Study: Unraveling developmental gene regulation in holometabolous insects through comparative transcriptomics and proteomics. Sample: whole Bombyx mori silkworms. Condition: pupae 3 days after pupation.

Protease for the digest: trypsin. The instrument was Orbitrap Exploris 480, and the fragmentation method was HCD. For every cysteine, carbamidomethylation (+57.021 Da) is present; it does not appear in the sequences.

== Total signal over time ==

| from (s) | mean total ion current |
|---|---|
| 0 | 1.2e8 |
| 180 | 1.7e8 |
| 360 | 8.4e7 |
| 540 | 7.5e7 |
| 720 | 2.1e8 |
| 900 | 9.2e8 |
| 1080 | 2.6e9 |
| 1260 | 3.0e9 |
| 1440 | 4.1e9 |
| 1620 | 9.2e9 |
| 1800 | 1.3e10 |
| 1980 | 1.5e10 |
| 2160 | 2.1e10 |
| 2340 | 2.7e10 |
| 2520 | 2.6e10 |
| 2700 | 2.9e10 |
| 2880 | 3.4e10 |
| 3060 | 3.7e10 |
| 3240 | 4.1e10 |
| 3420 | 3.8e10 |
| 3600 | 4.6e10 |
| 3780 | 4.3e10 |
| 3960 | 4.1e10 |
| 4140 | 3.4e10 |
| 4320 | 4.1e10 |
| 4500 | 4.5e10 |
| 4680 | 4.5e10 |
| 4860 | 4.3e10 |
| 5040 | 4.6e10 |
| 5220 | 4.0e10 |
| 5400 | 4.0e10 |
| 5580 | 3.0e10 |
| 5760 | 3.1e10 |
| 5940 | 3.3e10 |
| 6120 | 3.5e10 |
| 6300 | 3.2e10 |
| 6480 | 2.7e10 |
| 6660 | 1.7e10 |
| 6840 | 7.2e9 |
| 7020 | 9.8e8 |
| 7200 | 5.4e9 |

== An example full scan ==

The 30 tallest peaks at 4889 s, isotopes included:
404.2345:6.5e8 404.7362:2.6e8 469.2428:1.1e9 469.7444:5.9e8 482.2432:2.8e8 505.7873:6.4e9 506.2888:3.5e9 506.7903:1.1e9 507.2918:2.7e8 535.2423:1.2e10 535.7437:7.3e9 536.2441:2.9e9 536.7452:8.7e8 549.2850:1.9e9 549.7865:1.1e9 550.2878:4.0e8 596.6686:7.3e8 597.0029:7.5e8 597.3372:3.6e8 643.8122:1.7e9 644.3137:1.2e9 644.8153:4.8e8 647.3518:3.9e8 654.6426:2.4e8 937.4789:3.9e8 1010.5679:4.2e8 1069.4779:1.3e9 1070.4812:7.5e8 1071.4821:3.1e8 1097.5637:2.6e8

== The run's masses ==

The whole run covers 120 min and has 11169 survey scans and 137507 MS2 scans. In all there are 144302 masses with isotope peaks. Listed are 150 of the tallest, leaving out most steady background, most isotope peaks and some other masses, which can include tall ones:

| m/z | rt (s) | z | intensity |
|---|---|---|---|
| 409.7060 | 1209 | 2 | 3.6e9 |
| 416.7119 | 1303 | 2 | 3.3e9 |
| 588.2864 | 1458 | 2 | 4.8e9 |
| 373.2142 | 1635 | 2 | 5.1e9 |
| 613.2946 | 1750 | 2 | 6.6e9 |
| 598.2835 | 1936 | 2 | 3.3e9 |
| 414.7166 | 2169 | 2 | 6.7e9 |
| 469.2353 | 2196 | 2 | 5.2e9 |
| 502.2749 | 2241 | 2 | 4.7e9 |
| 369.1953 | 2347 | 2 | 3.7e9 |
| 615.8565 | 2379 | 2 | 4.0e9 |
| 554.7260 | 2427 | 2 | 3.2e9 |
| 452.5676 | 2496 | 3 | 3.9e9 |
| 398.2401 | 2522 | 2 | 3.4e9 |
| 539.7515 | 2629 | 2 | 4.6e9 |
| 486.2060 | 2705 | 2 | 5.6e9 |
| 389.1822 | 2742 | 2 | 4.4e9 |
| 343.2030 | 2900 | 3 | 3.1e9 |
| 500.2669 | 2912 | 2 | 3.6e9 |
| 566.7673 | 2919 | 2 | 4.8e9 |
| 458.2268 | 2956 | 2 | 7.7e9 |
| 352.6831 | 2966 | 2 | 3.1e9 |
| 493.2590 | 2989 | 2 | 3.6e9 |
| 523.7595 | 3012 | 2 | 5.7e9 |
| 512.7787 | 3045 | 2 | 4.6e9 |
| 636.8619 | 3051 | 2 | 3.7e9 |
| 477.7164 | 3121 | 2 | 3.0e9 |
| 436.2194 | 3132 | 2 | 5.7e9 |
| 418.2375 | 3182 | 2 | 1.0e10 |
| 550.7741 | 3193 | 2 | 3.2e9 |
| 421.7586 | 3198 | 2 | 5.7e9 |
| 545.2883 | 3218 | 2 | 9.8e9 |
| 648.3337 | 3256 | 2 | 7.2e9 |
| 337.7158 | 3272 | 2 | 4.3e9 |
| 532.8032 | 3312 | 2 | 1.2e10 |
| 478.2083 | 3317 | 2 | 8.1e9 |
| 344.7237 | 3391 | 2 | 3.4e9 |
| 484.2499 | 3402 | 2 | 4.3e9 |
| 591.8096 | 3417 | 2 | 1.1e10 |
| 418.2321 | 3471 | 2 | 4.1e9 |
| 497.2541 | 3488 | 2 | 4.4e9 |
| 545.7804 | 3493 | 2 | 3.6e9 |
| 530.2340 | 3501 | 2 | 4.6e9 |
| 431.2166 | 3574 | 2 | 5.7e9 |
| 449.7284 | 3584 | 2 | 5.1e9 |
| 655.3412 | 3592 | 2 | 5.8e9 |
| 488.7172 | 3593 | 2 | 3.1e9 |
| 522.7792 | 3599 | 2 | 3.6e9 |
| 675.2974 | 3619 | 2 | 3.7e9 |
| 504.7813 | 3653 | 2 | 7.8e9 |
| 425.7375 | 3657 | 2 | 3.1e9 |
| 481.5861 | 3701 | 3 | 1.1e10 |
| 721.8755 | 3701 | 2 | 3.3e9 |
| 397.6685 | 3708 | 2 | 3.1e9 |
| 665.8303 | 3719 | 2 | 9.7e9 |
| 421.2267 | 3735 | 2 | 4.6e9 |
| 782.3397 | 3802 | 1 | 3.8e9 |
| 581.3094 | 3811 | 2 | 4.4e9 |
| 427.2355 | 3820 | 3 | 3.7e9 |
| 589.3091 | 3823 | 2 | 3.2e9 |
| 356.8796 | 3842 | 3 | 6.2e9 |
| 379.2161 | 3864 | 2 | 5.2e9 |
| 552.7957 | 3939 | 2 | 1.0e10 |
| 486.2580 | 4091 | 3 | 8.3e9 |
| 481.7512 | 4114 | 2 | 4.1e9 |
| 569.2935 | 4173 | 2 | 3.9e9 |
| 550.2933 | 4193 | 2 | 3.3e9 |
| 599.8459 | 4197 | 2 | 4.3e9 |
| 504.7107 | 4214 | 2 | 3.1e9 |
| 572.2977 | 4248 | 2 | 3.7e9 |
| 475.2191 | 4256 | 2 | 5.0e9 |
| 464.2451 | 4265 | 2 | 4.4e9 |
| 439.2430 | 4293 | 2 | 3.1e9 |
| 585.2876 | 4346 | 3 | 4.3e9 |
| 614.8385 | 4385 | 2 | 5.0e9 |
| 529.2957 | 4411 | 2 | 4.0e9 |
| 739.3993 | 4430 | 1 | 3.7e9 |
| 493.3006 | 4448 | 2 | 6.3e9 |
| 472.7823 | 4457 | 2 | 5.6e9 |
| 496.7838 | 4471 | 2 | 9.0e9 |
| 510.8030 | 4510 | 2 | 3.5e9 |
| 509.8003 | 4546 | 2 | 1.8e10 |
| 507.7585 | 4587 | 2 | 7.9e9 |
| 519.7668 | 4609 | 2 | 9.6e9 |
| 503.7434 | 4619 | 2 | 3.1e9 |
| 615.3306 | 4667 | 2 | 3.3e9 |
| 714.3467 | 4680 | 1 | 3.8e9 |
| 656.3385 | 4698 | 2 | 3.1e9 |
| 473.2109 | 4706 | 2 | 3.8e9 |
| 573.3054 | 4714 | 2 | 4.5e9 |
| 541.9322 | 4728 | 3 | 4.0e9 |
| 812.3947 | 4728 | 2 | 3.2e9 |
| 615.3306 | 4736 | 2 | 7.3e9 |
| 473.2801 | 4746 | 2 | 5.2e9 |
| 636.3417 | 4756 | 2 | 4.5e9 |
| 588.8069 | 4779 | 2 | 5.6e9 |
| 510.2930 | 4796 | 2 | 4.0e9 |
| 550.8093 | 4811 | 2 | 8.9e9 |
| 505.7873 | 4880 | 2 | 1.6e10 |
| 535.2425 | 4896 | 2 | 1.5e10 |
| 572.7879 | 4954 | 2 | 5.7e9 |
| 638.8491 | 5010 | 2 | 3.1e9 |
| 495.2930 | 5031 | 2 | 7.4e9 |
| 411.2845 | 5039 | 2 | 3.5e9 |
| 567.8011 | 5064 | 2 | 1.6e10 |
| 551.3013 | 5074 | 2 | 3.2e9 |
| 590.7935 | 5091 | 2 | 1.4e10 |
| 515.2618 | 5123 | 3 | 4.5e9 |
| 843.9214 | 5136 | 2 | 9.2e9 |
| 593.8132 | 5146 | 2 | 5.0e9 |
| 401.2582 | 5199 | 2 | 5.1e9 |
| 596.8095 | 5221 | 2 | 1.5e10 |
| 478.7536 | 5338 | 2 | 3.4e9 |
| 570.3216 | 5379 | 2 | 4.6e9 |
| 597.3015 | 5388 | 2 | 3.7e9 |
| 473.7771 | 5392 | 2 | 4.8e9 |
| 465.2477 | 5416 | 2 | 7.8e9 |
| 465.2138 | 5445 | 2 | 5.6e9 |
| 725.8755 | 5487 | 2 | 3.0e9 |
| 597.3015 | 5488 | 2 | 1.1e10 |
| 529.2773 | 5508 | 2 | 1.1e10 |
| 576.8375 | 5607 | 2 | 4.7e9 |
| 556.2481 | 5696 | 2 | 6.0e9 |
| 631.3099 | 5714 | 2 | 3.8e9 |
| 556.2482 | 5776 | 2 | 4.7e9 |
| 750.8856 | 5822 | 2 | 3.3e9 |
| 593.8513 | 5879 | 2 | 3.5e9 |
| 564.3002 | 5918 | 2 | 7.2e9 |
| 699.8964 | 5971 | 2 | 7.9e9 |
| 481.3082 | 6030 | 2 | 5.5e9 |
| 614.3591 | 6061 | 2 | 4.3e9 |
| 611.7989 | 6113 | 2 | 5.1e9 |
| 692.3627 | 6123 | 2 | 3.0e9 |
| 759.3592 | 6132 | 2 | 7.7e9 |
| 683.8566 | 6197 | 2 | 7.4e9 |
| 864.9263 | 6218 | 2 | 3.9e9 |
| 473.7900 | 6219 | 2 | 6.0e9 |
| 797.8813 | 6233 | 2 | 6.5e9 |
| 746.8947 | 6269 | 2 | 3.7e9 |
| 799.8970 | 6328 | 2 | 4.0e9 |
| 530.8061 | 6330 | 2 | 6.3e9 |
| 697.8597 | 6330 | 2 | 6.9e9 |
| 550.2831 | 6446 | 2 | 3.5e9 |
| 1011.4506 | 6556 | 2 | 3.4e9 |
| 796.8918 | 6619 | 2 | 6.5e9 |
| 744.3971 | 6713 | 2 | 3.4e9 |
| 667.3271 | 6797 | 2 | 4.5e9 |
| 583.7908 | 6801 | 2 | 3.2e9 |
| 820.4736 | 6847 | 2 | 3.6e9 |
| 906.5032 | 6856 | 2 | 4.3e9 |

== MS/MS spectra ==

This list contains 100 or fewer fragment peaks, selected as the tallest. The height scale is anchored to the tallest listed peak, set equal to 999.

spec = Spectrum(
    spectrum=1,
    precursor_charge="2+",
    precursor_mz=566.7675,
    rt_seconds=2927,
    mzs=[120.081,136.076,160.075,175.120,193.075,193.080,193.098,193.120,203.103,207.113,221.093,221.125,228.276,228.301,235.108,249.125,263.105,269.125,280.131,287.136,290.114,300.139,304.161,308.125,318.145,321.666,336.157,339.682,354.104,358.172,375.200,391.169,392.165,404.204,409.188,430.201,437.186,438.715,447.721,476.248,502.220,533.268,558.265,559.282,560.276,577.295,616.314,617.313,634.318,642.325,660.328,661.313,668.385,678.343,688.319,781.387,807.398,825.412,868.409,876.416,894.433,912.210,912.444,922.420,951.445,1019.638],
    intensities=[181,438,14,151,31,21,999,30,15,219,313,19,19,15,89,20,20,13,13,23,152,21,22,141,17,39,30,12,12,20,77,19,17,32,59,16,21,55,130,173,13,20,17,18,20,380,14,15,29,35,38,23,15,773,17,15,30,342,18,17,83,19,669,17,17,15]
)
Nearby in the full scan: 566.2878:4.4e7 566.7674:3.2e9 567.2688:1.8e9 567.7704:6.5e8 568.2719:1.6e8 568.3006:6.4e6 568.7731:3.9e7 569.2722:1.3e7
Peaks accounted for: {"175.12": "y1", "304.16": "y2", "375.20": "y3", "476.25": "y4", "577.30": "y5", "678.34": "y6", "825.41": "y7", "912.44": "y8", "221.09": "b2", "308.13": "b3", "287.14": "y2-NH3", "358.17": "y3-NH3", "559.28": "y5-H2O", "660.33": "y6-H2O", "661.31": "y6-NH3", "807.40": "y7-H2O", "404.20": "y7-H2O^2+", "894.43": "y8-H2O", "447.72": "y8-H2O^2+", "290.11": "b3-H2O", "437.19": "b4-H2O", "193.10": "a2", "280.13": "a3", "203.10": "int. TT", "207.11": "int. SF-CO", "235.11": "int. SF", "249.13": "int. FT", "318.15": "int. SFT-H2O", "336.16": "int. SFT", "120.08": "imm F", "136.08": "imm Y"}
Top candidate: GYSFTTTAER 0.99
Protein: Actin, muscle-type A1 (P07836) (or a close relative)

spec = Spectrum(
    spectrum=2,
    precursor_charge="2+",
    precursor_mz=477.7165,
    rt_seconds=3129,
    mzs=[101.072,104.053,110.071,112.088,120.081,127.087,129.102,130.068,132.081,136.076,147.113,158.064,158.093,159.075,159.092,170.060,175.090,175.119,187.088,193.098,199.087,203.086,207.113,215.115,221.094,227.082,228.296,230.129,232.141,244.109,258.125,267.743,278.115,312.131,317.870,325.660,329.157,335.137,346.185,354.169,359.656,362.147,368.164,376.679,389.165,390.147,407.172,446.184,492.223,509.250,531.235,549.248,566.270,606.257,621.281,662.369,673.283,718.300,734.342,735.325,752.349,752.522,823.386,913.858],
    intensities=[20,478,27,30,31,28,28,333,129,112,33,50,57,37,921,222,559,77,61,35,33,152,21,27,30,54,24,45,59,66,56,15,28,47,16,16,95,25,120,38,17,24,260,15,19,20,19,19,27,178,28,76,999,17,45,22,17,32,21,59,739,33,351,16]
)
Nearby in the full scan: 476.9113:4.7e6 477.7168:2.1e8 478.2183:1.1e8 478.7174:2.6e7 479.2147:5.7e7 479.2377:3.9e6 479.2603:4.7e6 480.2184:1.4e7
Peaks accounted for: {"175.12": "y1", "232.14": "y2", "346.19": "y3", "509.25": "y4", "566.27": "y5", "752.35": "y6", "376.68": "y6^2+", "823.39": "y7", "203.09": "b2", "389.17": "b3", "446.18": "b4", "158.09": "y1-NH3", "215.12": "y2-NH3", "329.16": "y3-NH3", "492.22": "y4-NH3", "549.25": "y5-NH3", "735.33": "y6-NH3", "368.16": "y6-NH3^2+", "175.09": "a2", "193.10": "int. GY-CO", "221.09": "int. GY", "230.13": "int. AW-CO", "244.11": "int. WG", "258.13": "int. AW", "278.12": "int. YN", "335.14": "int. GYN", "407.17": "int. WGY", "104.05": "imm M", "112.09": "imm R-NH3", "136.08": "imm Y", "159.09": "imm W"}
Top candidate: MAWGYNGR 0.99
Protein: Low molecular mass lipoprotein 3 (LP3, Q00802) (or a close relative)

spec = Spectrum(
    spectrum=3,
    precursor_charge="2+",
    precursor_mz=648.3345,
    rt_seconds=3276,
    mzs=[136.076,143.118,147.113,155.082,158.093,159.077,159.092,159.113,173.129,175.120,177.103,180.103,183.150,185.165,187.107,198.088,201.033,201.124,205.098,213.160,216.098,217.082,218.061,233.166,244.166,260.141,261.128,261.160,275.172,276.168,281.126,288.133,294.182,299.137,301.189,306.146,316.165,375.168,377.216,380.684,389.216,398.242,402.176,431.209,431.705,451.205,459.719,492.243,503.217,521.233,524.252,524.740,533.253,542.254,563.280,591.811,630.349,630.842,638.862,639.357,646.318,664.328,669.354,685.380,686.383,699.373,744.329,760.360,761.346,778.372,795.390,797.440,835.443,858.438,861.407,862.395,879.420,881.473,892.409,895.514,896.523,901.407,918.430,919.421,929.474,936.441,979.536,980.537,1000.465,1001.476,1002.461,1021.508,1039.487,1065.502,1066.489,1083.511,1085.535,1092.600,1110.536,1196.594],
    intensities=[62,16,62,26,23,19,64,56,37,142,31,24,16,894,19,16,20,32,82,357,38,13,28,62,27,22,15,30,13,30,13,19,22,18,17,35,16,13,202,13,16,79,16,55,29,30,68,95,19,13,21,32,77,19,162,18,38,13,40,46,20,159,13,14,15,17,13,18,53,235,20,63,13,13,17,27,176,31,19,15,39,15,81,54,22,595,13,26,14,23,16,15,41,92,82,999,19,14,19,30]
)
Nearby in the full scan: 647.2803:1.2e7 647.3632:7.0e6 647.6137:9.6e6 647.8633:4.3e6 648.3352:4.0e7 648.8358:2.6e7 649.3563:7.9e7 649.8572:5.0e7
Peaks accounted for: {"175.12": "y1", "276.17": "y2", "377.22": "y3", "492.24": "y4", "563.28": "y5", "664.33": "y6", "778.37": "y7", "879.42": "y8", "936.44": "y9", "1083.51": "y10", "542.25": "y10^2+", "1196.59": "y11", "213.16": "b2", "158.09": "y1-NH3", "646.32": "y6-H2O", "760.36": "y7-H2O", "761.35": "y7-NH3", "380.68": "y7-H2O^2+", "861.41": "y8-H2O", "862.40": "y8-NH3", "431.21": "y8-H2O^2+", "431.71": "y8-NH3^2+", "918.43": "y9-H2O", "919.42": "y9-NH3", "459.72": "y9-H2O^2+", "1065.50": "y10-H2O", "1066.49": "y10-NH3", "533.25": "y10-H2O^2+", "185.17": "a2", "159.08": "int. GT", "177.10": "int. FG-CO", "198.09": "int. TN-H2O", "205.10": "int. FG", "216.10": "int. TN", "217.08": "int. DT", "233.17": "int. IF-CO", "261.16": "int. IF", "288.13": "int. FGT-H2O", "306.15": "int. FGT"}
Top candidate: VIFGTNTADTTR 0.99
Protein: Low molecular mass lipoprotein 4 (LP4, Q00801)
Likely co-fragmented peptide: GCEDWYKDSEEAAPGPK (3+), giving y1 147.11, b2 218.06, y2 244.17, y3 301.19, y4 398.24, y7 669.35, y10 1000.47

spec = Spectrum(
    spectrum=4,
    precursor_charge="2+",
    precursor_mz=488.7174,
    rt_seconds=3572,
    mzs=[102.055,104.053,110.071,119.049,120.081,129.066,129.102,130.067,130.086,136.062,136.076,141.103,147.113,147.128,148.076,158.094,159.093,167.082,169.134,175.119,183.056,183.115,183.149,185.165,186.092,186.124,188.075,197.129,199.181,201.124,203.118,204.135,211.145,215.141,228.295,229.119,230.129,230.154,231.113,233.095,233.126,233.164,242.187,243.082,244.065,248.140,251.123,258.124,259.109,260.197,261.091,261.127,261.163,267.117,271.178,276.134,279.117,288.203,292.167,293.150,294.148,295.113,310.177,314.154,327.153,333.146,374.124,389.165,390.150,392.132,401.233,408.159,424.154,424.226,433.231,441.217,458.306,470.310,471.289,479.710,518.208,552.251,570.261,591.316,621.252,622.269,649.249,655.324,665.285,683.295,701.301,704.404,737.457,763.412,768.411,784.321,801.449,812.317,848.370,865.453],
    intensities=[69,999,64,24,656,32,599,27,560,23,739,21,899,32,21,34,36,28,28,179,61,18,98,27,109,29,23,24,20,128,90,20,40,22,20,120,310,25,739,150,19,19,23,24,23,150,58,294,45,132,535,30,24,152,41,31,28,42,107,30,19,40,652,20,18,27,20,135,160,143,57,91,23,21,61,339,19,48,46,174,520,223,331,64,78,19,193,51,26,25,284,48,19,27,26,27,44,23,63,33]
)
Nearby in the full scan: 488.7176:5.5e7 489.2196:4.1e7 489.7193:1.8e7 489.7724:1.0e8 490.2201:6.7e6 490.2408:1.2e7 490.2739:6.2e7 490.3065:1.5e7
Peaks accounted for: {"147.11": "y1", "310.18": "y2", "441.22": "y3", "570.26": "y4", "701.30": "y5", "848.37": "y6", "276.13": "b2", "129.10": "y1-H2O", "130.09": "y1-NH3", "292.17": "y2-H2O", "293.15": "y2-NH3", "552.25": "y4-H2O", "683.30": "y5-H2O", "258.12": "b2-H2O", "259.11": "b2-NH3", "389.17": "b3-H2O", "390.15": "b3-NH3", "518.21": "b4-H2O", "649.25": "b5-H2O", "812.32": "b6-H2O", "248.14": "a2", "479.71": "prec-H2O^2+", "233.10": "int. ME-CO", "243.08": "int. ME-H2O", "251.12": "int. FM-CO", "261.09": "int. ME", "267.12": "int. MY-CO", "279.12": "int. FM", "295.11": "int. MY", "374.12": "int. MEM-H2O", "392.13": "int. MEM", "408.16": "int. FME", "424.15": "int. EMY", "102.06": "imm E", "104.05": "imm M", "120.08": "imm F", "136.08": "imm Y"}
Top candidate: QFMEMYK 0.99
Protein: Sex-specific storage-protein 1 (SP1, P09179)

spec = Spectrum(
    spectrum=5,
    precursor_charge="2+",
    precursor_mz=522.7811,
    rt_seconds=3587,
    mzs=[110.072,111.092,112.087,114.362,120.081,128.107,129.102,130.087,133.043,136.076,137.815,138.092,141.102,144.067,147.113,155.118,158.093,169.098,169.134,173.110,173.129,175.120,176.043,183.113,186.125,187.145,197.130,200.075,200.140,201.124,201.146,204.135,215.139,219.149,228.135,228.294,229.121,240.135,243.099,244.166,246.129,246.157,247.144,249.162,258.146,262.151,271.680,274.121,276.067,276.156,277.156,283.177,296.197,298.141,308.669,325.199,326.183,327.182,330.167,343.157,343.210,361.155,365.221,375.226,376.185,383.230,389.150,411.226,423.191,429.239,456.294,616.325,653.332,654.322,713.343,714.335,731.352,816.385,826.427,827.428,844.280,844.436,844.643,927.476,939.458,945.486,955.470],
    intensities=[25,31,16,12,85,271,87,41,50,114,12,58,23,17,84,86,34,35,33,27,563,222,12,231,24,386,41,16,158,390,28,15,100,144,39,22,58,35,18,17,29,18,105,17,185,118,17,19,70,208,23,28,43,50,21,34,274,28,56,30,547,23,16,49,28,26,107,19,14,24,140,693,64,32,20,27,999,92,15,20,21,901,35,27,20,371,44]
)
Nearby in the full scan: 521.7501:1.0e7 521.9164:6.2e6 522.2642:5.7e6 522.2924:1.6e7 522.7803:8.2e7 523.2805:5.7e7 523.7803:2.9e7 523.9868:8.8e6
Peaks accounted for: {"175.12": "y1", "246.16": "y2", "343.21": "y3", "456.29": "y4", "616.33": "y5", "308.67": "y5^2+", "731.35": "y6", "844.44": "y7", "945.49": "y8", "201.12": "b2", "429.24": "b4", "158.09": "y1-NH3", "325.20": "y3-H2O", "326.18": "y3-NH3", "713.34": "y6-H2O", "826.43": "y7-H2O", "927.48": "y8-H2O", "183.11": "b2-H2O", "296.20": "b3-H2O", "411.23": "b4-H2O", "173.13": "a2", "141.10": "int. PA-CO", "169.10": "int. PA", "187.15": "int. TL-CO", "197.13": "int. TL-H2O", "215.14": "int. TL", "229.12": "int. LD", "246.13": "int. CI-CO", "274.12": "int. CI", "276.07": "int. DC", "330.17": "int. TLD", "389.15": "int. LDC", "112.09": "imm R-NH3", "133.04": "imm C(cam)"}
Top candidate: VTLDCIPAR 0.99
Protein: Transferrin (692564, O97158)

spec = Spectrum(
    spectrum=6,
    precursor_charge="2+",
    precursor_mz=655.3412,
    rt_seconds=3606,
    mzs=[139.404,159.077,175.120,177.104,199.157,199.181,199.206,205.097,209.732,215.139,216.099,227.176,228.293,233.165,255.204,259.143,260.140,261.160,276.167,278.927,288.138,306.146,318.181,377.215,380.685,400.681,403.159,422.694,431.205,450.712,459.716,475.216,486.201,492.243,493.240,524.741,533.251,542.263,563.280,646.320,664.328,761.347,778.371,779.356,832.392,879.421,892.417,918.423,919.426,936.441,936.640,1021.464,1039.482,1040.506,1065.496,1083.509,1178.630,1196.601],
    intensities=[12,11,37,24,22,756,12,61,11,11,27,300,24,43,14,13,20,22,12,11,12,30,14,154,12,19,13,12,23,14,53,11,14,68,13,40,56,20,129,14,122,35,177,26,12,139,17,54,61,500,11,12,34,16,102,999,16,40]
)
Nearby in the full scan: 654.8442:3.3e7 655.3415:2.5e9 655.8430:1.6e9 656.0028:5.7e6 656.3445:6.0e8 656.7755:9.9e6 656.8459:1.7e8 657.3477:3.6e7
Peaks accounted for: {"175.12": "y1", "276.17": "y2", "377.22": "y3", "492.24": "y4", "563.28": "y5", "664.33": "y6", "778.37": "y7", "879.42": "y8", "936.44": "y9", "1083.51": "y10", "542.26": "y10^2+", "1196.60": "y11", "227.18": "b2", "259.14": "y2-NH3", "475.22": "y4-NH3", "646.32": "y6-H2O", "761.35": "y7-NH3", "380.69": "y7-H2O^2+", "431.21": "y8-H2O^2+", "918.42": "y9-H2O", "459.72": "y9-H2O^2+", "1065.50": "y10-H2O", "533.25": "y10-H2O^2+", "199.18": "a2", "159.08": "int. GT", "177.10": "int. FG-CO", "205.10": "int. FG", "216.10": "int. TN", "233.17": "int. IF-CO", "261.16": "int. IF", "288.14": "int. FGT-H2O", "306.15": "int. FGT", "318.18": "int. IFG", "919.43": "y9-H2O isotope"}
Top candidate: IIFGTNTADTTR 0.99
Protein: Low molecular mass lipoprotein PBMHPC-21 (P09337)

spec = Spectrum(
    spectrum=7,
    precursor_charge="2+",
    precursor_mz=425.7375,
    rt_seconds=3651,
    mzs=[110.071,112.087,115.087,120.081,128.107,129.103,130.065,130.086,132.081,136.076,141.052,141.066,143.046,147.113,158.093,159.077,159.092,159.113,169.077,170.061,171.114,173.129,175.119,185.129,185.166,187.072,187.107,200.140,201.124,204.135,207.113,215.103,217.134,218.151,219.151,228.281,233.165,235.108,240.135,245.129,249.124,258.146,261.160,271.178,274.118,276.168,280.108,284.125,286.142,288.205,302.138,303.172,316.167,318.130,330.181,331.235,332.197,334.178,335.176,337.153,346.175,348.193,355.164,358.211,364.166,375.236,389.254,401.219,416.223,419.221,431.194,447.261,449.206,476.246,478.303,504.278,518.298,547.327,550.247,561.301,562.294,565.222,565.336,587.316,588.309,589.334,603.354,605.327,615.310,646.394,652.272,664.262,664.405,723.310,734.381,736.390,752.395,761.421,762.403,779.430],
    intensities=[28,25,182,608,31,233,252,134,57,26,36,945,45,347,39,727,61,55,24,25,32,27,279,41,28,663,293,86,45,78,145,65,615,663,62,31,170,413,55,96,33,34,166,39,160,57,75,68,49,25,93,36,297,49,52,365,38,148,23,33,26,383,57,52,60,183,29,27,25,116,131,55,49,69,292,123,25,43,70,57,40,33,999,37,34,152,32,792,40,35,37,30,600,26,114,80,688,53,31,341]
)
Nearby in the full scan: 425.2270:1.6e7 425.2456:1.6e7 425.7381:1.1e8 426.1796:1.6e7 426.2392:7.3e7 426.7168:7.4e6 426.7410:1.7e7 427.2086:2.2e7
Peaks accounted for: {"147.11": "y1", "218.15": "y2", "331.24": "y3", "478.30": "y4", "565.34": "y5", "664.41": "y6", "779.43": "y7", "187.07": "b2", "286.14": "b3", "129.10": "y1-H2O", "130.09": "y1-NH3", "200.14": "y2-H2O", "201.12": "y2-NH3", "547.33": "y5-H2O", "646.39": "y6-H2O", "761.42": "y7-H2O", "762.40": "y7-NH3", "355.16": "b4-H2O", "615.31": "b6-H2O", "159.08": "a2", "258.15": "a3", "316.17": "int. VSF-H2O", "330.18": "int. SFL-H2O", "332.20": "int. FLA", "334.18": "int. VSF", "348.19": "int. SFL", "447.26": "int. VSFL", "449.21": "int. DVSF", "120.08": "imm F"}
Top candidate: ADVSFLAK 0.99
Protein: Apolipophorins (A0A8R2AHC4)

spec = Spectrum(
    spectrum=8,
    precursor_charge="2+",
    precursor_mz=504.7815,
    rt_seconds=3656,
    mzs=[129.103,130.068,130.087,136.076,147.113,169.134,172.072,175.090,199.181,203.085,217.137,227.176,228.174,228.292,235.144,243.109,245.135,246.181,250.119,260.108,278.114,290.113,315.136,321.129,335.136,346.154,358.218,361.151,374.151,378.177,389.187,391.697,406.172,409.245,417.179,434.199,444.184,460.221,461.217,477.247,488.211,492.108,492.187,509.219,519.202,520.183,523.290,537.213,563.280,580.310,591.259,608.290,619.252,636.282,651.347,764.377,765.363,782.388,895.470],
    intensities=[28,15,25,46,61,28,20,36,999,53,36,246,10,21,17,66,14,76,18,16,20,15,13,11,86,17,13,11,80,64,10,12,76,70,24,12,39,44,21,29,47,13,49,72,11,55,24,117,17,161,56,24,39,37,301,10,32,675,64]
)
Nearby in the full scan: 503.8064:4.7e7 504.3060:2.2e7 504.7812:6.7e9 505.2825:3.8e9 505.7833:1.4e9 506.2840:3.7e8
Peaks accounted for: {"147.11": "y1", "246.18": "y2", "409.25": "y3", "523.29": "y4", "580.31": "y5", "651.35": "y6", "782.39": "y7", "391.70": "y7^2+", "895.47": "y8", "227.18": "b2", "358.22": "b3", "129.10": "y1-H2O", "130.09": "y1-NH3", "563.28": "y5-NH3", "765.36": "y7-NH3", "199.18": "a2", "172.07": "int. GN", "175.09": "int. MA-CO", "203.09": "int. MA", "243.11": "int. AGN", "250.12": "int. NY-CO", "260.11": "int. MAG", "278.11": "int. NY", "335.14": "int. GNY", "374.15": "int. MAGN", "406.17": "int. AGNY", "136.08": "imm Y"}
Top candidate: LIMAGNYVK 0.99
Protein: Low molecular mass lipoprotein PBMHP-12 (P09335)

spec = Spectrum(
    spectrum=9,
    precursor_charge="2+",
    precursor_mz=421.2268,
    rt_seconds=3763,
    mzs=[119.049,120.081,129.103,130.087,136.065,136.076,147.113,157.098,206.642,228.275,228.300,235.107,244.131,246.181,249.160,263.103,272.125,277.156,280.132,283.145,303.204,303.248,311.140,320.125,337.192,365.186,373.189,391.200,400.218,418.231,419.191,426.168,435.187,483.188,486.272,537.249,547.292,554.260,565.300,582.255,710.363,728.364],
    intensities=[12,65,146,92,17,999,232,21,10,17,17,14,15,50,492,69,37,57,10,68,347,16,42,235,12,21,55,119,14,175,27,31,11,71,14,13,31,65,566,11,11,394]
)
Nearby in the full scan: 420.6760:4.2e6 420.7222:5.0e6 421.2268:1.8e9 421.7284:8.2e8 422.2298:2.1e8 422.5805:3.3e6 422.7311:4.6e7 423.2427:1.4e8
Peaks accounted for: {"147.11": "y1", "246.18": "y2", "303.20": "y3", "418.23": "y4", "565.30": "y5", "728.36": "y6", "277.16": "b2", "129.10": "y1-H2O", "130.09": "y1-NH3", "400.22": "y4-H2O", "547.29": "y5-H2O", "249.16": "a2", "157.10": "int. GV", "235.11": "int. FD-CO", "263.10": "int. FD", "272.13": "int. DGV", "283.15": "int. YF-CO", "311.14": "int. YF", "320.13": "int. FDG", "419.19": "int. FDGV", "426.17": "int. YFD", "483.19": "int. YFDG", "120.08": "imm F", "136.08": "imm Y"}
Top candidate: LYFDGVK 0.99
Protein: Sex-specific storage-protein 2 (SP2, P20613)

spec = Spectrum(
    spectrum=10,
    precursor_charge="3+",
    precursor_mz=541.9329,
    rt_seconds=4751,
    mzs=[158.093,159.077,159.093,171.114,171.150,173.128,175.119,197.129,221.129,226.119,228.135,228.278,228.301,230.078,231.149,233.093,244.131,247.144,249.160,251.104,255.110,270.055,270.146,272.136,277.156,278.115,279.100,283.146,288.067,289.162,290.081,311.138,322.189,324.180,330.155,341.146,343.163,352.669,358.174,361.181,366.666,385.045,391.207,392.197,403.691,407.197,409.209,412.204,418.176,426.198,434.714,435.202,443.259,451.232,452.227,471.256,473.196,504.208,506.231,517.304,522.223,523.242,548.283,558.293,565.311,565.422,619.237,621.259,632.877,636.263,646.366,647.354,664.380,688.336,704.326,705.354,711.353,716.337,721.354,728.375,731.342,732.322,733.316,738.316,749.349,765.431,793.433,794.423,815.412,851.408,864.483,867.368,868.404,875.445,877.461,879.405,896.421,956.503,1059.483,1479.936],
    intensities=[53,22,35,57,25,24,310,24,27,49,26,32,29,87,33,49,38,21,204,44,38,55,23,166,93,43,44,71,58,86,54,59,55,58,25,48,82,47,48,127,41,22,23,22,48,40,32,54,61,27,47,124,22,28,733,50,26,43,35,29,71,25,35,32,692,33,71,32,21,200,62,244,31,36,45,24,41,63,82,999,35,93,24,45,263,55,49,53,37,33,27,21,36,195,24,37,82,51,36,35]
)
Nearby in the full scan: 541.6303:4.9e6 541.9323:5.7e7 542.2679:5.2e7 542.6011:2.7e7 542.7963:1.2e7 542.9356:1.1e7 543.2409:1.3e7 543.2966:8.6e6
Peaks accounted for: {"175.12": "y1", "289.16": "y2", "452.23": "y3", "565.31": "y4", "728.38": "y5", "875.45": "y6", "279.10": "b2", "407.20": "b3", "522.22": "b4", "636.26": "b5", "749.35": "b6", "896.42": "b7", "1059.48": "b8", "158.09": "y1-NH3", "272.14": "y2-NH3", "435.20": "y3-NH3", "548.28": "y4-NH3", "711.35": "y5-NH3", "504.21": "b4-H2O", "619.24": "b5-NH3", "731.34": "b6-H2O", "732.32": "b6-NH3", "366.67": "b6-NH3^2+", "716.34": "b11-H2O^2+", "251.10": "a2", "721.35": "a6", "228.14": "int. NL", "230.08": "int. DN", "244.13": "int. DK", "249.16": "int. YI-CO", "277.16": "int. YI", "278.12": "int. YN", "283.15": "int. FY-CO", "311.14": "int. FY", "343.16": "int. DNL", "358.17": "int. KDN", "471.26": "int. KDNL"}
Top candidate: YDKDNLFYIYNR 0.99
Protein: 30K protein 2 (101735447, E5EVW2)

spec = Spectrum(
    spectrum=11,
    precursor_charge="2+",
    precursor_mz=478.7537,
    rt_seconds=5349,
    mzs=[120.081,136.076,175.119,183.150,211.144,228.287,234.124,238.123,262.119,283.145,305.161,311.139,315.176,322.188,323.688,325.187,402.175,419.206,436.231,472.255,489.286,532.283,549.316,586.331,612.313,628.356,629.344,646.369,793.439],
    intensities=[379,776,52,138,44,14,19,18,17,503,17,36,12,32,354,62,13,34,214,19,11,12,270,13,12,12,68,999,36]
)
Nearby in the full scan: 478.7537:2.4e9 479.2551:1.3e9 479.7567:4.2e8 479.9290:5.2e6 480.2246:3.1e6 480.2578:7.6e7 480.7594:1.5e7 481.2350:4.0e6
Peaks accounted for: {"175.12": "y1", "322.19": "y2", "436.23": "y3", "549.32": "y4", "646.37": "y5", "323.69": "y5^2+", "793.44": "y6", "311.14": "b2", "305.16": "y2-NH3", "419.21": "y3-NH3", "629.34": "y5-NH3", "315.18": "y5-NH3^2+", "283.15": "a2", "183.15": "int. PL-CO", "211.14": "int. PL", "234.12": "int. NF-CO", "262.12": "int. NF", "325.19": "int. PLN", "472.26": "int. FPLN", "120.08": "imm F", "136.08": "imm Y"}
Top candidate: YFPLNFR 0.99
Protein: Low molecular mass lipoprotein PBMHPC-23 (P09338)

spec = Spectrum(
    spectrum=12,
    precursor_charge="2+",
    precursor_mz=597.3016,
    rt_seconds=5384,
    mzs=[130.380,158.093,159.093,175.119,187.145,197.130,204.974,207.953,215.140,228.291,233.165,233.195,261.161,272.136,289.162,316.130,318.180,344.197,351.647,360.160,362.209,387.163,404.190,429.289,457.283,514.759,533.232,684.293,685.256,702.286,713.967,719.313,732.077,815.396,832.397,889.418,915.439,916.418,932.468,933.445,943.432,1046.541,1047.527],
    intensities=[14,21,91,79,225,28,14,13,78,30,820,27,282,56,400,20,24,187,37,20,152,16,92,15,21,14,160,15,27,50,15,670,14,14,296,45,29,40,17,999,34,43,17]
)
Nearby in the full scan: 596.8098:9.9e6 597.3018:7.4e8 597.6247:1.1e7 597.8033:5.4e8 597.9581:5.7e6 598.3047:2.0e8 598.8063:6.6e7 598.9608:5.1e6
Peaks accounted for: {"175.12": "y1", "289.16": "y2", "404.19": "y3", "533.23": "y4", "719.31": "y5", "360.16": "y5^2+", "832.40": "y6", "933.45": "y7", "261.16": "b2", "362.21": "b3", "158.09": "y1-NH3", "272.14": "y2-NH3", "387.16": "y3-NH3", "702.29": "y5-NH3", "351.65": "y5-NH3^2+", "915.44": "y7-H2O", "916.42": "y7-NH3", "514.76": "y8-H2O^2+", "344.20": "b3-H2O", "457.28": "b4-H2O", "233.17": "a2", "187.15": "int. IT-CO", "197.13": "int. IT-H2O", "215.14": "int. IT", "316.13": "int. WE", "159.09": "imm W"}
Top candidate: FITLWEDNR 0.99
Protein: Uncharacterized protein (A0A8R1WFA7)

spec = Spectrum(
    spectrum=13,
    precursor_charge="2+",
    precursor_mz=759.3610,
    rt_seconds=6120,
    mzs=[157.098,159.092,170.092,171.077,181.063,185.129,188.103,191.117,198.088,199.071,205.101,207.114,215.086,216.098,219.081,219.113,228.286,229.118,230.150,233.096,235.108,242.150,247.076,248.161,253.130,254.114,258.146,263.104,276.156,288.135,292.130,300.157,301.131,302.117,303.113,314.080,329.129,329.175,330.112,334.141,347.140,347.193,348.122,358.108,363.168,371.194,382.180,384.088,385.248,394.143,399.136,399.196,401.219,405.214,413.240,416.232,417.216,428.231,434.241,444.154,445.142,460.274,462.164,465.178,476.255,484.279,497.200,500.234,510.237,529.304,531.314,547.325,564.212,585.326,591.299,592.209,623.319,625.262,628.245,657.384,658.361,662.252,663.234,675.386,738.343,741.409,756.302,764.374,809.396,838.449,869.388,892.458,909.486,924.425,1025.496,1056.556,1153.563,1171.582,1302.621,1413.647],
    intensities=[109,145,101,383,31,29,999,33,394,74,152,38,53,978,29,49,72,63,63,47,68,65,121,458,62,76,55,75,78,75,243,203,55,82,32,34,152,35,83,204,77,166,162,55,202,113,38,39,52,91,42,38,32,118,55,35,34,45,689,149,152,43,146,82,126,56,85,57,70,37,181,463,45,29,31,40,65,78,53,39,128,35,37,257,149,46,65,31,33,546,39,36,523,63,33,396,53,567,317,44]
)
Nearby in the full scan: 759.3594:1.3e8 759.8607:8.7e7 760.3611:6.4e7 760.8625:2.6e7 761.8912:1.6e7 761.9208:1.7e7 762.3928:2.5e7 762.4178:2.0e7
Peaks accounted for: {"248.16": "y2", "434.24": "y3", "547.33": "y4", "675.39": "y5", "838.45": "y6", "909.49": "y7", "1056.56": "y8", "1171.58": "y9", "1302.62": "y10", "216.10": "b2", "347.14": "b3", "462.16": "b4", "230.15": "y2-H2O", "416.23": "y3-H2O", "417.22": "y3-NH3", "658.36": "y5-NH3", "892.46": "y7-NH3", "1153.56": "y9-H2O", "198.09": "b2-H2O", "199.07": "b2-NH3", "329.13": "b3-H2O", "330.11": "b3-NH3", "444.15": "b4-H2O", "445.14": "b4-NH3", "592.21": "b5-NH3", "188.10": "a2", "191.12": "int. FA-CO", "205.10": "int. TM-CO", "207.11": "int. AY-CO", "215.09": "int. TM-H2O", "219.08": "int. MD-CO", "219.11": "int. FA", "233.10": "int. TM", "235.11": "int. AY", "242.15": "int. QL", "247.08": "int. MD", "263.10": "int. DF", "288.14": "int. WT", "292.13": "int. YQ", "334.14": "int. DFA", "348.12": "int. TMD", "363.17": "int. AYQ", "382.18": "int. FAY", "394.14": "int. MDF", "401.22": "int. LWT", "405.21": "int. YQL", "428.23": "int. QLW", "476.26": "int. AYQL", "510.24": "int. FAYQ", "159.09": "imm W"}
Top candidate: NTMDFAYQLWTK 0.99
Protein: Low molecular mass lipoprotein PBMHP-6 (P09334)

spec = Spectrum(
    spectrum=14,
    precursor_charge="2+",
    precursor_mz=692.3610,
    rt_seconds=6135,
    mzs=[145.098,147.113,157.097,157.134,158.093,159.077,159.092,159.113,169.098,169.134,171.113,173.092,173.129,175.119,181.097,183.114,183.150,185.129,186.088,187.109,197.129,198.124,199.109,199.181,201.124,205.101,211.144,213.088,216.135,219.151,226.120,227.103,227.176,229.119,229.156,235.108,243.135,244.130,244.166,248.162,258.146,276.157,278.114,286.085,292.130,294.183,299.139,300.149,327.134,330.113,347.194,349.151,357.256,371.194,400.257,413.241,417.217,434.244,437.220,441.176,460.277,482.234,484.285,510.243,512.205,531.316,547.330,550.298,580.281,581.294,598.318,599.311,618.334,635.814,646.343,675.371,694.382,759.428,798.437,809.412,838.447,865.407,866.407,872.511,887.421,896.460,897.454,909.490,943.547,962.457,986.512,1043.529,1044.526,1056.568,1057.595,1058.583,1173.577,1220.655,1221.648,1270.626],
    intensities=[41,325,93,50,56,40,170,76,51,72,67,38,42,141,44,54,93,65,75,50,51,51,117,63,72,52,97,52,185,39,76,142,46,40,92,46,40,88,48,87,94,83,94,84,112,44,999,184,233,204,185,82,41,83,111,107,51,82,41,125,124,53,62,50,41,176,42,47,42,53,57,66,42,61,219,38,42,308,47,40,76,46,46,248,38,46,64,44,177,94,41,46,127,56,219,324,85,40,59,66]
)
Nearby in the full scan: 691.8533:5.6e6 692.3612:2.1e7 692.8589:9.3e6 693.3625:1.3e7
Peaks accounted for: {"147.11": "y1", "276.16": "y2", "347.19": "y3", "460.28": "y4", "531.32": "y5", "646.34": "y6", "759.43": "y7", "872.51": "y8", "943.55": "y9", "1057.60": "y10", "1220.66": "y11", "327.13": "b2", "441.18": "b3", "258.15": "y2-H2O", "299.14": "a2", "349.15": "int. YNA", "371.19": "int. DALA", "413.24": "int. ALLD", "1221.65": "y11 isotope"}
Top candidate: YYNALLDALAEK 0.99
Protein: beta-glucosidase (692627, Q86D78)

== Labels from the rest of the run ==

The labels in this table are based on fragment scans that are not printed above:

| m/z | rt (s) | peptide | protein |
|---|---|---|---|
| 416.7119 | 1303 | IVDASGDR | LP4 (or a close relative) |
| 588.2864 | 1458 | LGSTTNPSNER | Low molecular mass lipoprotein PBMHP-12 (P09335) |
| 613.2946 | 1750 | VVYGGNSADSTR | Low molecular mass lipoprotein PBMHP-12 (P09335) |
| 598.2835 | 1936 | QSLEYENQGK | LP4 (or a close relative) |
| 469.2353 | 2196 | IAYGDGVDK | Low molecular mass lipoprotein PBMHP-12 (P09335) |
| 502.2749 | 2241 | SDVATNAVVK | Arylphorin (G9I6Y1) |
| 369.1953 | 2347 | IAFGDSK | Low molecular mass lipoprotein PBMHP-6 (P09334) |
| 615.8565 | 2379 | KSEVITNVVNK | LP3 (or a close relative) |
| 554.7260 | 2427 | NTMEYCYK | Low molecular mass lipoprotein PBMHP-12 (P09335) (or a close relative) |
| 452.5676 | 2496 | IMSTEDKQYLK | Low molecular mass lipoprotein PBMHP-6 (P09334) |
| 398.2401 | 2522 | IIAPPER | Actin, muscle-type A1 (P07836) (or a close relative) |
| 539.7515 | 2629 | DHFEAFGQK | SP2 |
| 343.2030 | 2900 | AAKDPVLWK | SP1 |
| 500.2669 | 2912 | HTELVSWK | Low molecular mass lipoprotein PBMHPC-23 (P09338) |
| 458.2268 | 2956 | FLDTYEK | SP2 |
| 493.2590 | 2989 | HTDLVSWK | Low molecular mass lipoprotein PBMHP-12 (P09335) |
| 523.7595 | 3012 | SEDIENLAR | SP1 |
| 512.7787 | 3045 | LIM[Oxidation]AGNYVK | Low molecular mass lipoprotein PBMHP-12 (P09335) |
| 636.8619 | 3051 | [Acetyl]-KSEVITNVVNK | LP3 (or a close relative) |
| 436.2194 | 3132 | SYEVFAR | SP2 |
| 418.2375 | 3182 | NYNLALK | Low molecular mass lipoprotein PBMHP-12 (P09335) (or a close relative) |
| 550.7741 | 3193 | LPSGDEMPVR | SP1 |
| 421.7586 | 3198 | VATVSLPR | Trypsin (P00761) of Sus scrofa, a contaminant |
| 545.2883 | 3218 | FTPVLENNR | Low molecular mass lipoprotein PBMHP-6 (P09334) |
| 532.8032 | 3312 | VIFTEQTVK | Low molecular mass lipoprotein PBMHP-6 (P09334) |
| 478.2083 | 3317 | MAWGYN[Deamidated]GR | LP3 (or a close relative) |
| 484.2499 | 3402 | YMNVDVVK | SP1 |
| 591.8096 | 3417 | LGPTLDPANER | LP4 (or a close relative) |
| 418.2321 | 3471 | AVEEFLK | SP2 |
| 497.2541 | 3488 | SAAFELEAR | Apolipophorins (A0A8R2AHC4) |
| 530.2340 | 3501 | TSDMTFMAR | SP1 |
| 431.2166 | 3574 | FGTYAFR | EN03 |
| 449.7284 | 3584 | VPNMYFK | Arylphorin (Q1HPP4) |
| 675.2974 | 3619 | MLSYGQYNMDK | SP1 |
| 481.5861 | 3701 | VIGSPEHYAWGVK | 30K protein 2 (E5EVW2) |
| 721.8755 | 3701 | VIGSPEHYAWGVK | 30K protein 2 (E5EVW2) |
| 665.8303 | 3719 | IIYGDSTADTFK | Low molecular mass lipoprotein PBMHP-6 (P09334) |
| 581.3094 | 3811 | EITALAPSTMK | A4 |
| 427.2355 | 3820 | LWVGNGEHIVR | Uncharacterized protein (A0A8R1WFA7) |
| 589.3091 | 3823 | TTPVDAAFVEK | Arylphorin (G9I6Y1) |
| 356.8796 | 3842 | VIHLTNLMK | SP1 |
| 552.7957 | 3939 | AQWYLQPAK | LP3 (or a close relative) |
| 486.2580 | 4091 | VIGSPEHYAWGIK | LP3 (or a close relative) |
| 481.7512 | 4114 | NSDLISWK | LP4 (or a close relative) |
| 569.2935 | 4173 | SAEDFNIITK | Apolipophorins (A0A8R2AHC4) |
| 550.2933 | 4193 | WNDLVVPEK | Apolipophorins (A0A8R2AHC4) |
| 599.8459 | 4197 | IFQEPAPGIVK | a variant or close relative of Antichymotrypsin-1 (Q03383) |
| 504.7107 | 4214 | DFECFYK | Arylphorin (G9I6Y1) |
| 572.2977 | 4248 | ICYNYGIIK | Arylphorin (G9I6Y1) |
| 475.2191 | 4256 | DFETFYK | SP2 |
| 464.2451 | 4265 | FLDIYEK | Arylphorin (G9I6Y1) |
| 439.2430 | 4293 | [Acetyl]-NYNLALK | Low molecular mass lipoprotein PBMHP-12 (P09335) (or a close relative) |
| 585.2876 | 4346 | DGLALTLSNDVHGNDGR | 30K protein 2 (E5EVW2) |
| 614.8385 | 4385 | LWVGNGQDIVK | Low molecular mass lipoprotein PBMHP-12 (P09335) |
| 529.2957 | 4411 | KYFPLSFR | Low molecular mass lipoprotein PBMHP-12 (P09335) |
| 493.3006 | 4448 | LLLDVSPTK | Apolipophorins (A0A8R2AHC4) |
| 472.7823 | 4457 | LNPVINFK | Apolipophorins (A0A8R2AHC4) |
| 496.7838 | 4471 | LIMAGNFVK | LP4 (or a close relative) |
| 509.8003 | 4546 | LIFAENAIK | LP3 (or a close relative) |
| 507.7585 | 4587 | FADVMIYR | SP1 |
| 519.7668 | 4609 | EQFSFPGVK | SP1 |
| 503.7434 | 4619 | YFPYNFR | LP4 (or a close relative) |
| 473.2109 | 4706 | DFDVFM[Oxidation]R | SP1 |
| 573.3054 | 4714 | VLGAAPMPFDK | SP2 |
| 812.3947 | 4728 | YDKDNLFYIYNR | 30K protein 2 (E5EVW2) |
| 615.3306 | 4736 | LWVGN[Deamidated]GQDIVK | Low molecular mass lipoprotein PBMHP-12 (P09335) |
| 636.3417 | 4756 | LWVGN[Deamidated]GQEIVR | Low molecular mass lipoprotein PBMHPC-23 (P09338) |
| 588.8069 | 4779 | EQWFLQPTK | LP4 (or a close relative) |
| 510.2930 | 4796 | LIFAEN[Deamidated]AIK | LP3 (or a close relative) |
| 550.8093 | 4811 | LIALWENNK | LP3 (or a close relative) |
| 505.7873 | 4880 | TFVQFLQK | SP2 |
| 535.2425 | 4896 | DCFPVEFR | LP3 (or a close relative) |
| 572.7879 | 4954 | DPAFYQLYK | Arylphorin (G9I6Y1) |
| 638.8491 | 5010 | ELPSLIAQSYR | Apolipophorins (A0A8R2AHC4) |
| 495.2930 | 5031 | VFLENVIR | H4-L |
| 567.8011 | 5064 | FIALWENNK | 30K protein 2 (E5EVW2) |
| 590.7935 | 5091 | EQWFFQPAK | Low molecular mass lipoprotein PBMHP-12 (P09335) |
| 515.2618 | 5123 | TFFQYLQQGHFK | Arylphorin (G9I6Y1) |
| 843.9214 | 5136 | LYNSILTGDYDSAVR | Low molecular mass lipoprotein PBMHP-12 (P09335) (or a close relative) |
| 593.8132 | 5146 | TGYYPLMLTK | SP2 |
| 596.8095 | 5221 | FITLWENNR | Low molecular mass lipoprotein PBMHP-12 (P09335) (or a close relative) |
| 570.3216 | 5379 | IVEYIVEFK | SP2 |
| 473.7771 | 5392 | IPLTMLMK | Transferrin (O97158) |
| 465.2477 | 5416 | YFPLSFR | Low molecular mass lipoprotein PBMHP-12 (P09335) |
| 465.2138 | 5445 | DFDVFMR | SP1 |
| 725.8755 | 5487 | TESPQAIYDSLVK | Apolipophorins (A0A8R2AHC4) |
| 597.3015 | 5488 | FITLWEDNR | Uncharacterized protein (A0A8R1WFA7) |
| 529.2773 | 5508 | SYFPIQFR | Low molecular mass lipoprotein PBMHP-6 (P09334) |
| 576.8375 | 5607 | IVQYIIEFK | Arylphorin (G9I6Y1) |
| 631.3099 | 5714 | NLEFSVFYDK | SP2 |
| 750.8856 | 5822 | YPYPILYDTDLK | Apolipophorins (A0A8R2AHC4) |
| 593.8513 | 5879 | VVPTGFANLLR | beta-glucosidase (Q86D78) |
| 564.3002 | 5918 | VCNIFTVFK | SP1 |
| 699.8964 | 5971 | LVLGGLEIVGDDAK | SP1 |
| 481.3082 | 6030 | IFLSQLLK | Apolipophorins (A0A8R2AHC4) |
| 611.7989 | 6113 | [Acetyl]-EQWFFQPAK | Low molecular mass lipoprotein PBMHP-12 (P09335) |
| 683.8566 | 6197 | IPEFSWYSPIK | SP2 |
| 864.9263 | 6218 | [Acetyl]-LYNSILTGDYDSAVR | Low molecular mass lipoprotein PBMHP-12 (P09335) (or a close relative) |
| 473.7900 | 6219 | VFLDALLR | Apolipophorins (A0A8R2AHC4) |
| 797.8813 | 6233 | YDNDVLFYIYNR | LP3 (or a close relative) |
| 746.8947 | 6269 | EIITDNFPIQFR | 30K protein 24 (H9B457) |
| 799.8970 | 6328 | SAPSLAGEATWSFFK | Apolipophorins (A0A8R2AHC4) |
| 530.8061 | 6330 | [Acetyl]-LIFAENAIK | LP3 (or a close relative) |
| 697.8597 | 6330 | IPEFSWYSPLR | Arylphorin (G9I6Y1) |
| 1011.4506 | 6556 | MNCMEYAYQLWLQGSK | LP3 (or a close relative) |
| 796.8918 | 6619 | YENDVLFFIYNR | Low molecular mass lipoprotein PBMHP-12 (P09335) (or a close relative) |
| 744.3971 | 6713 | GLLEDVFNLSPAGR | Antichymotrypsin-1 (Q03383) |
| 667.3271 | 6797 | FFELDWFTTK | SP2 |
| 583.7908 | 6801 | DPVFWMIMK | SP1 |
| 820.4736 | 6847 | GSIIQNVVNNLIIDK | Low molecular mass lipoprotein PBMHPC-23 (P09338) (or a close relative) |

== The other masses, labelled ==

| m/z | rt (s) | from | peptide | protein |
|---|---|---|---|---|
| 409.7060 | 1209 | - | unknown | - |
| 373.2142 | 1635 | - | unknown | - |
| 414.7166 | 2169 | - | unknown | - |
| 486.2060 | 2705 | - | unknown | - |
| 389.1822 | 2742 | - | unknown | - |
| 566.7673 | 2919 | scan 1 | GYSFTTTAER | Actin, muscle-type A1 (P07836) (or a close relative) |
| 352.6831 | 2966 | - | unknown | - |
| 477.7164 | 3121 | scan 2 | MAWGYNGR | LP3 (or a close relative) |
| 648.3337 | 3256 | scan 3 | VIFGTNTADTTR | LP4 |
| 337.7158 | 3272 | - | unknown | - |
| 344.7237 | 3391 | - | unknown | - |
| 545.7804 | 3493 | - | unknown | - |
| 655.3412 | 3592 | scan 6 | IIFGTNTADTTR | Low molecular mass lipoprotein PBMHPC-21 (P09337) |
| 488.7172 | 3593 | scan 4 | QFMEMYK | SP1 |
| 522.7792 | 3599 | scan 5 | VTLDCIPAR | Transferrin (O97158) |
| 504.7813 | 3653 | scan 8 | LIMAGNYVK | Low molecular mass lipoprotein PBMHP-12 (P09335) |
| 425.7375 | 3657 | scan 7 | ADVSFLAK | Apolipophorins (A0A8R2AHC4) |
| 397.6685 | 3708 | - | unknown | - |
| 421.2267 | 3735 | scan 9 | LYFDGVK | SP2 |
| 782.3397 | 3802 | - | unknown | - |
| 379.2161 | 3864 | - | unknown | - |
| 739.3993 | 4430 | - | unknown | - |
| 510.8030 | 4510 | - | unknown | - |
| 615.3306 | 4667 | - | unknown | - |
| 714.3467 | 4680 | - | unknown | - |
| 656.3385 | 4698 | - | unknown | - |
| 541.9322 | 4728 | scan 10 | YDKDNLFYIYNR | 30K protein 2 (E5EVW2) |
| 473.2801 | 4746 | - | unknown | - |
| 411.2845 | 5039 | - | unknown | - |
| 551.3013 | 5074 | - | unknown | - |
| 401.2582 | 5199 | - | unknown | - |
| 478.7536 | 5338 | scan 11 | YFPLNFR | Low molecular mass lipoprotein PBMHPC-23 (P09338) |
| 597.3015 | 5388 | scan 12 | FITLWEDNR | Uncharacterized protein (A0A8R1WFA7) |
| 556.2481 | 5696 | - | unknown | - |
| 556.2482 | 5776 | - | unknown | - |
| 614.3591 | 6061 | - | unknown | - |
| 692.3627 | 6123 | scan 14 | YYNALLDALAEK | beta-glucosidase (Q86D78) |
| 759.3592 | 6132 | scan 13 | NTMDFAYQLWTK | Low molecular mass lipoprotein PBMHP-6 (P09334) |
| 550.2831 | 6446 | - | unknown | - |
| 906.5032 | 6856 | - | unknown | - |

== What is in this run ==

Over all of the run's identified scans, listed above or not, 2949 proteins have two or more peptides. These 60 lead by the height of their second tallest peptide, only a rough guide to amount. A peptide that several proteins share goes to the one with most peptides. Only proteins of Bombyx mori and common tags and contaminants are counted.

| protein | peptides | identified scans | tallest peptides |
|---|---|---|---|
| Low molecular mass lipoprotein 3 (LP3, Q00802) | 96 | 825 | 1.8e10 1.5e10 1.0e10 |
| Low molecular mass lipoprotein PBMHP-12 (P09335) | 100 | 667 | 1.5e10 1.4e10 1.0e10 |
| Low molecular mass lipoprotein PBMHP-6 (P09334) | 78 | 527 | 1.2e10 1.1e10 9.8e9 |
| 30K protein 2 (101735447, E5EVW2) | 38 | 302 | 1.6e10 1.1e10 4.3e9 |
| Low molecular mass lipoprotein 4 (LP4, Q00801) | 47 | 259 | 1.1e10 9.0e9 7.2e9 |
| Sex-specific storage-protein 1 (SP1, P09179) | 176 | 1530 | 9.6e9 7.9e9 7.9e9 |
| Sex-specific storage-protein 2 (SP2, P20613) | 163 | 927 | 1.6e10 7.7e9 7.4e9 |
| Apolipophorins (A0A8R2AHC4) | 477 | 1722 | 6.3e9 6.0e9 5.6e9 |
| Arylphorin (100862800, G9I6Y1) | 122 | 460 | 6.9e9 5.7e9 4.7e9 |
| Actin, muscle-type A1 (P07836) | 68 | 235 | 5.6e9 4.8e9 4.7e9 |
| Histone H2A (H2A-L2, B9A9Z3) | 14 | 41 | 4.6e9 4.4e9 6.6e8 |
| Uncharacterized protein (A0A8R1WFA7) | 6 | 49 | 1.1e10 3.7e9 1.9e8 |
| Transferrin (692564, O97158) | 105 | 404 | 4.8e9 3.6e9 2.9e9 |
| Low molecular mass lipoprotein PBMHPC-23 (P09338) | 24 | 147 | 4.5e9 3.6e9 3.6e9 |
| Antichymotrypsin-1 (Q03383) | 76 | 265 | 4.3e9 3.4e9 2.9e9 |
| Chitinase-like protein EN03 (EN03, Q9GV28) | 54 | 189 | 5.7e9 3.0e9 2.2e9 |
| beta-glucosidase (692627, Q86D78) | 31 | 100 | 3.5e9 3.0e9 1.3e9 |
| Arylphorin (733005, Q1HPP4) | 23 | 66 | 5.1e9 3.0e9 2.3e9 |
| 30K protein 8 (100146102, H9J4M4) | 39 | 172 | 3.0e9 2.9e9 2.7e9 |
| 30K protein 24 (101735775, H9B457) | 29 | 108 | 3.7e9 2.7e9 1.7e9 |
| 30K protein 3 (H9B436) | 34 | 115 | 2.9e9 2.6e9 2.3e9 |
| Histone H4 (H4-L, B9X1S5) | 16 | 79 | 7.4e9 2.6e9 1.6e9 |
| Tubulin beta chain (bmtub1, Q8T8B3) | 72 | 229 | 4.2e9 2.5e9 2.3e9 |
| Tubulin alpha chain (P52273) | 55 | 177 | 2.6e9 2.4e9 2.4e9 |
| Elongation factor 1-alpha (P29520) | 38 | 133 | 2.8e9 2.4e9 1.5e9 |
| Antichymotrypsin-2 (P80034) | 54 | 174 | 2.7e9 2.3e9 2.2e9 |
| Trypsin (P00761, Sus scrofa), a common contaminant | 7 | 17 | 5.7e9 2.1e9 1.1e8 |
| Lysozyme (P48816) | 15 | 64 | 2.0e9 2.0e9 1.0e9 |
| Histone H3 (778457, Q2F687) | 15 | 36 | 3.1e9 1.9e9 8.2e8 |
| GH18 domain-containing protein (100141460, A0A8R2LVZ8) | 42 | 132 | 2.0e9 1.8e9 1.3e9 |
| Aldo-keto reductase (ald1, H9IVS0) | 27 | 52 | 2.4e9 1.8e9 9.5e8 |
| Phenoloxidase subunit 2 (Q27452) | 63 | 188 | 2.0e9 1.7e9 1.4e9 |
| 14-3-3 protein zeta (14-3-3zeta, Q2F637) | 18 | 45 | 1.7e9 1.7e9 1.0e9 |
| Hemolin (C4PAW6) | 38 | 123 | 2.6e9 1.6e9 1.4e9 |
| Fructose-bisphosphate aldolase (778467, A0A8R2DMD5) | 40 | 90 | 1.7e9 1.6e9 1.1e9 |
| Glyceraldehyde-3-phosphate dehydrogenase (BmGAPDH, Q1EPM0) | 38 | 141 | 1.8e9 1.4e9 1.3e9 |
| ATP synthase subunit beta (Q1HPT1) | 37 | 98 | 1.9e9 1.4e9 1.4e9 |
| Uncharacterized protein (A0A8R1WG29) | 29 | 94 | 2.1e9 1.4e9 1.4e9 |
| D-3-phosphoglycerate dehydrogenase (bmphgdh, H9JRZ9) | 21 | 56 | 1.4e9 1.4e9 1.1e9 |
| Putative defense protein (Q008X1) | 10 | 17 | 1.4e9 1.4e9 1.2e9 |
| Enolase (100037426, A1YQ87) | 37 | 119 | 1.3e9 1.3e9 1.1e9 |
| Peptidase C1A papain C-terminal domain-containing protein (A0A8R1WHM5) | 55 | 110 | 1.4e9 1.3e9 1.1e9 |
| arginine kinase (AK, K4PWX1) | 39 | 104 | 2.2e9 1.3e9 1.2e9 |
| Annexin (692381, Q9NL61) | 35 | 74 | 1.5e9 1.3e9 8.1e8 |
| Apolipophorin-III (692632, A0A8R2R2W4) | 29 | 59 | 1.5e9 1.3e9 1.2e9 |
| Fatty acid-binding protein, muscle (BmFABP1, Q2QEH2) | 16 | 39 | 1.5e9 1.3e9 8.7e8 |
| Myosin heavy chain, muscle (A0A8R2LWM4) | 202 | 463 | 1.9e9 1.2e9 1.2e9 |
| chitinase (693039, Q9GQC4) | 33 | 105 | 1.7e9 1.2e9 1.1e9 |
| Bifunctional purine biosynthesis protein ATIC (A0A8R2HNV9) | 44 | 102 | 1.2e9 1.2e9 9.1e8 |
| Keratin, type II cytoskeletal 1 (KRT1, P04264, Homo sapiens), a common contaminant | 45 | 99 | 1.3e9 1.2e9 1.2e9 |
| Heat shock protein 20.8 (Hsp20.8A, Q9GN07) | 32 | 84 | 1.3e9 1.2e9 1.1e9 |
| Histone H2B (H2B-L, B9X1G5) | 16 | 80 | 5.4e9 1.2e9 9.3e8 |
| Voltage-dependent anion-selective channel protein 3 (101739703, A0A8R2APP9) | 21 | 62 | 1.4e9 1.2e9 1.0e9 |
| thioredoxin-dependent peroxiredoxin (692638, A0A8R2G729) | 19 | 48 | 1.5e9 1.2e9 8.0e8 |
| Vitellogenin (VG, Q27309) | 132 | 334 | 1.5e9 1.1e9 9.9e8 |
| Actin, cytoplasmic A4 (A4, P84183) | 15 | 91 | 4.4e9 1.1e9 8.1e8 |
| ADP/ATP translocase (ANT, Q86PG2) | 33 | 75 | 2.4e9 1.1e9 1.1e9 |
| Putative cuticle protein (BmorCPG13, C0H6E0) | 25 | 54 | 1.2e9 1.1e9 1.1e9 |
| Hard cuticular protein 1 (100302612, C6G5I4) | 17 | 33 | 2.0e9 1.1e9 8.6e8 |
| Low molecular mass lipoprotein PBMHPC-21 (P09337) | 3 | 20 | 5.8e9 1.1e9 2.5e7 |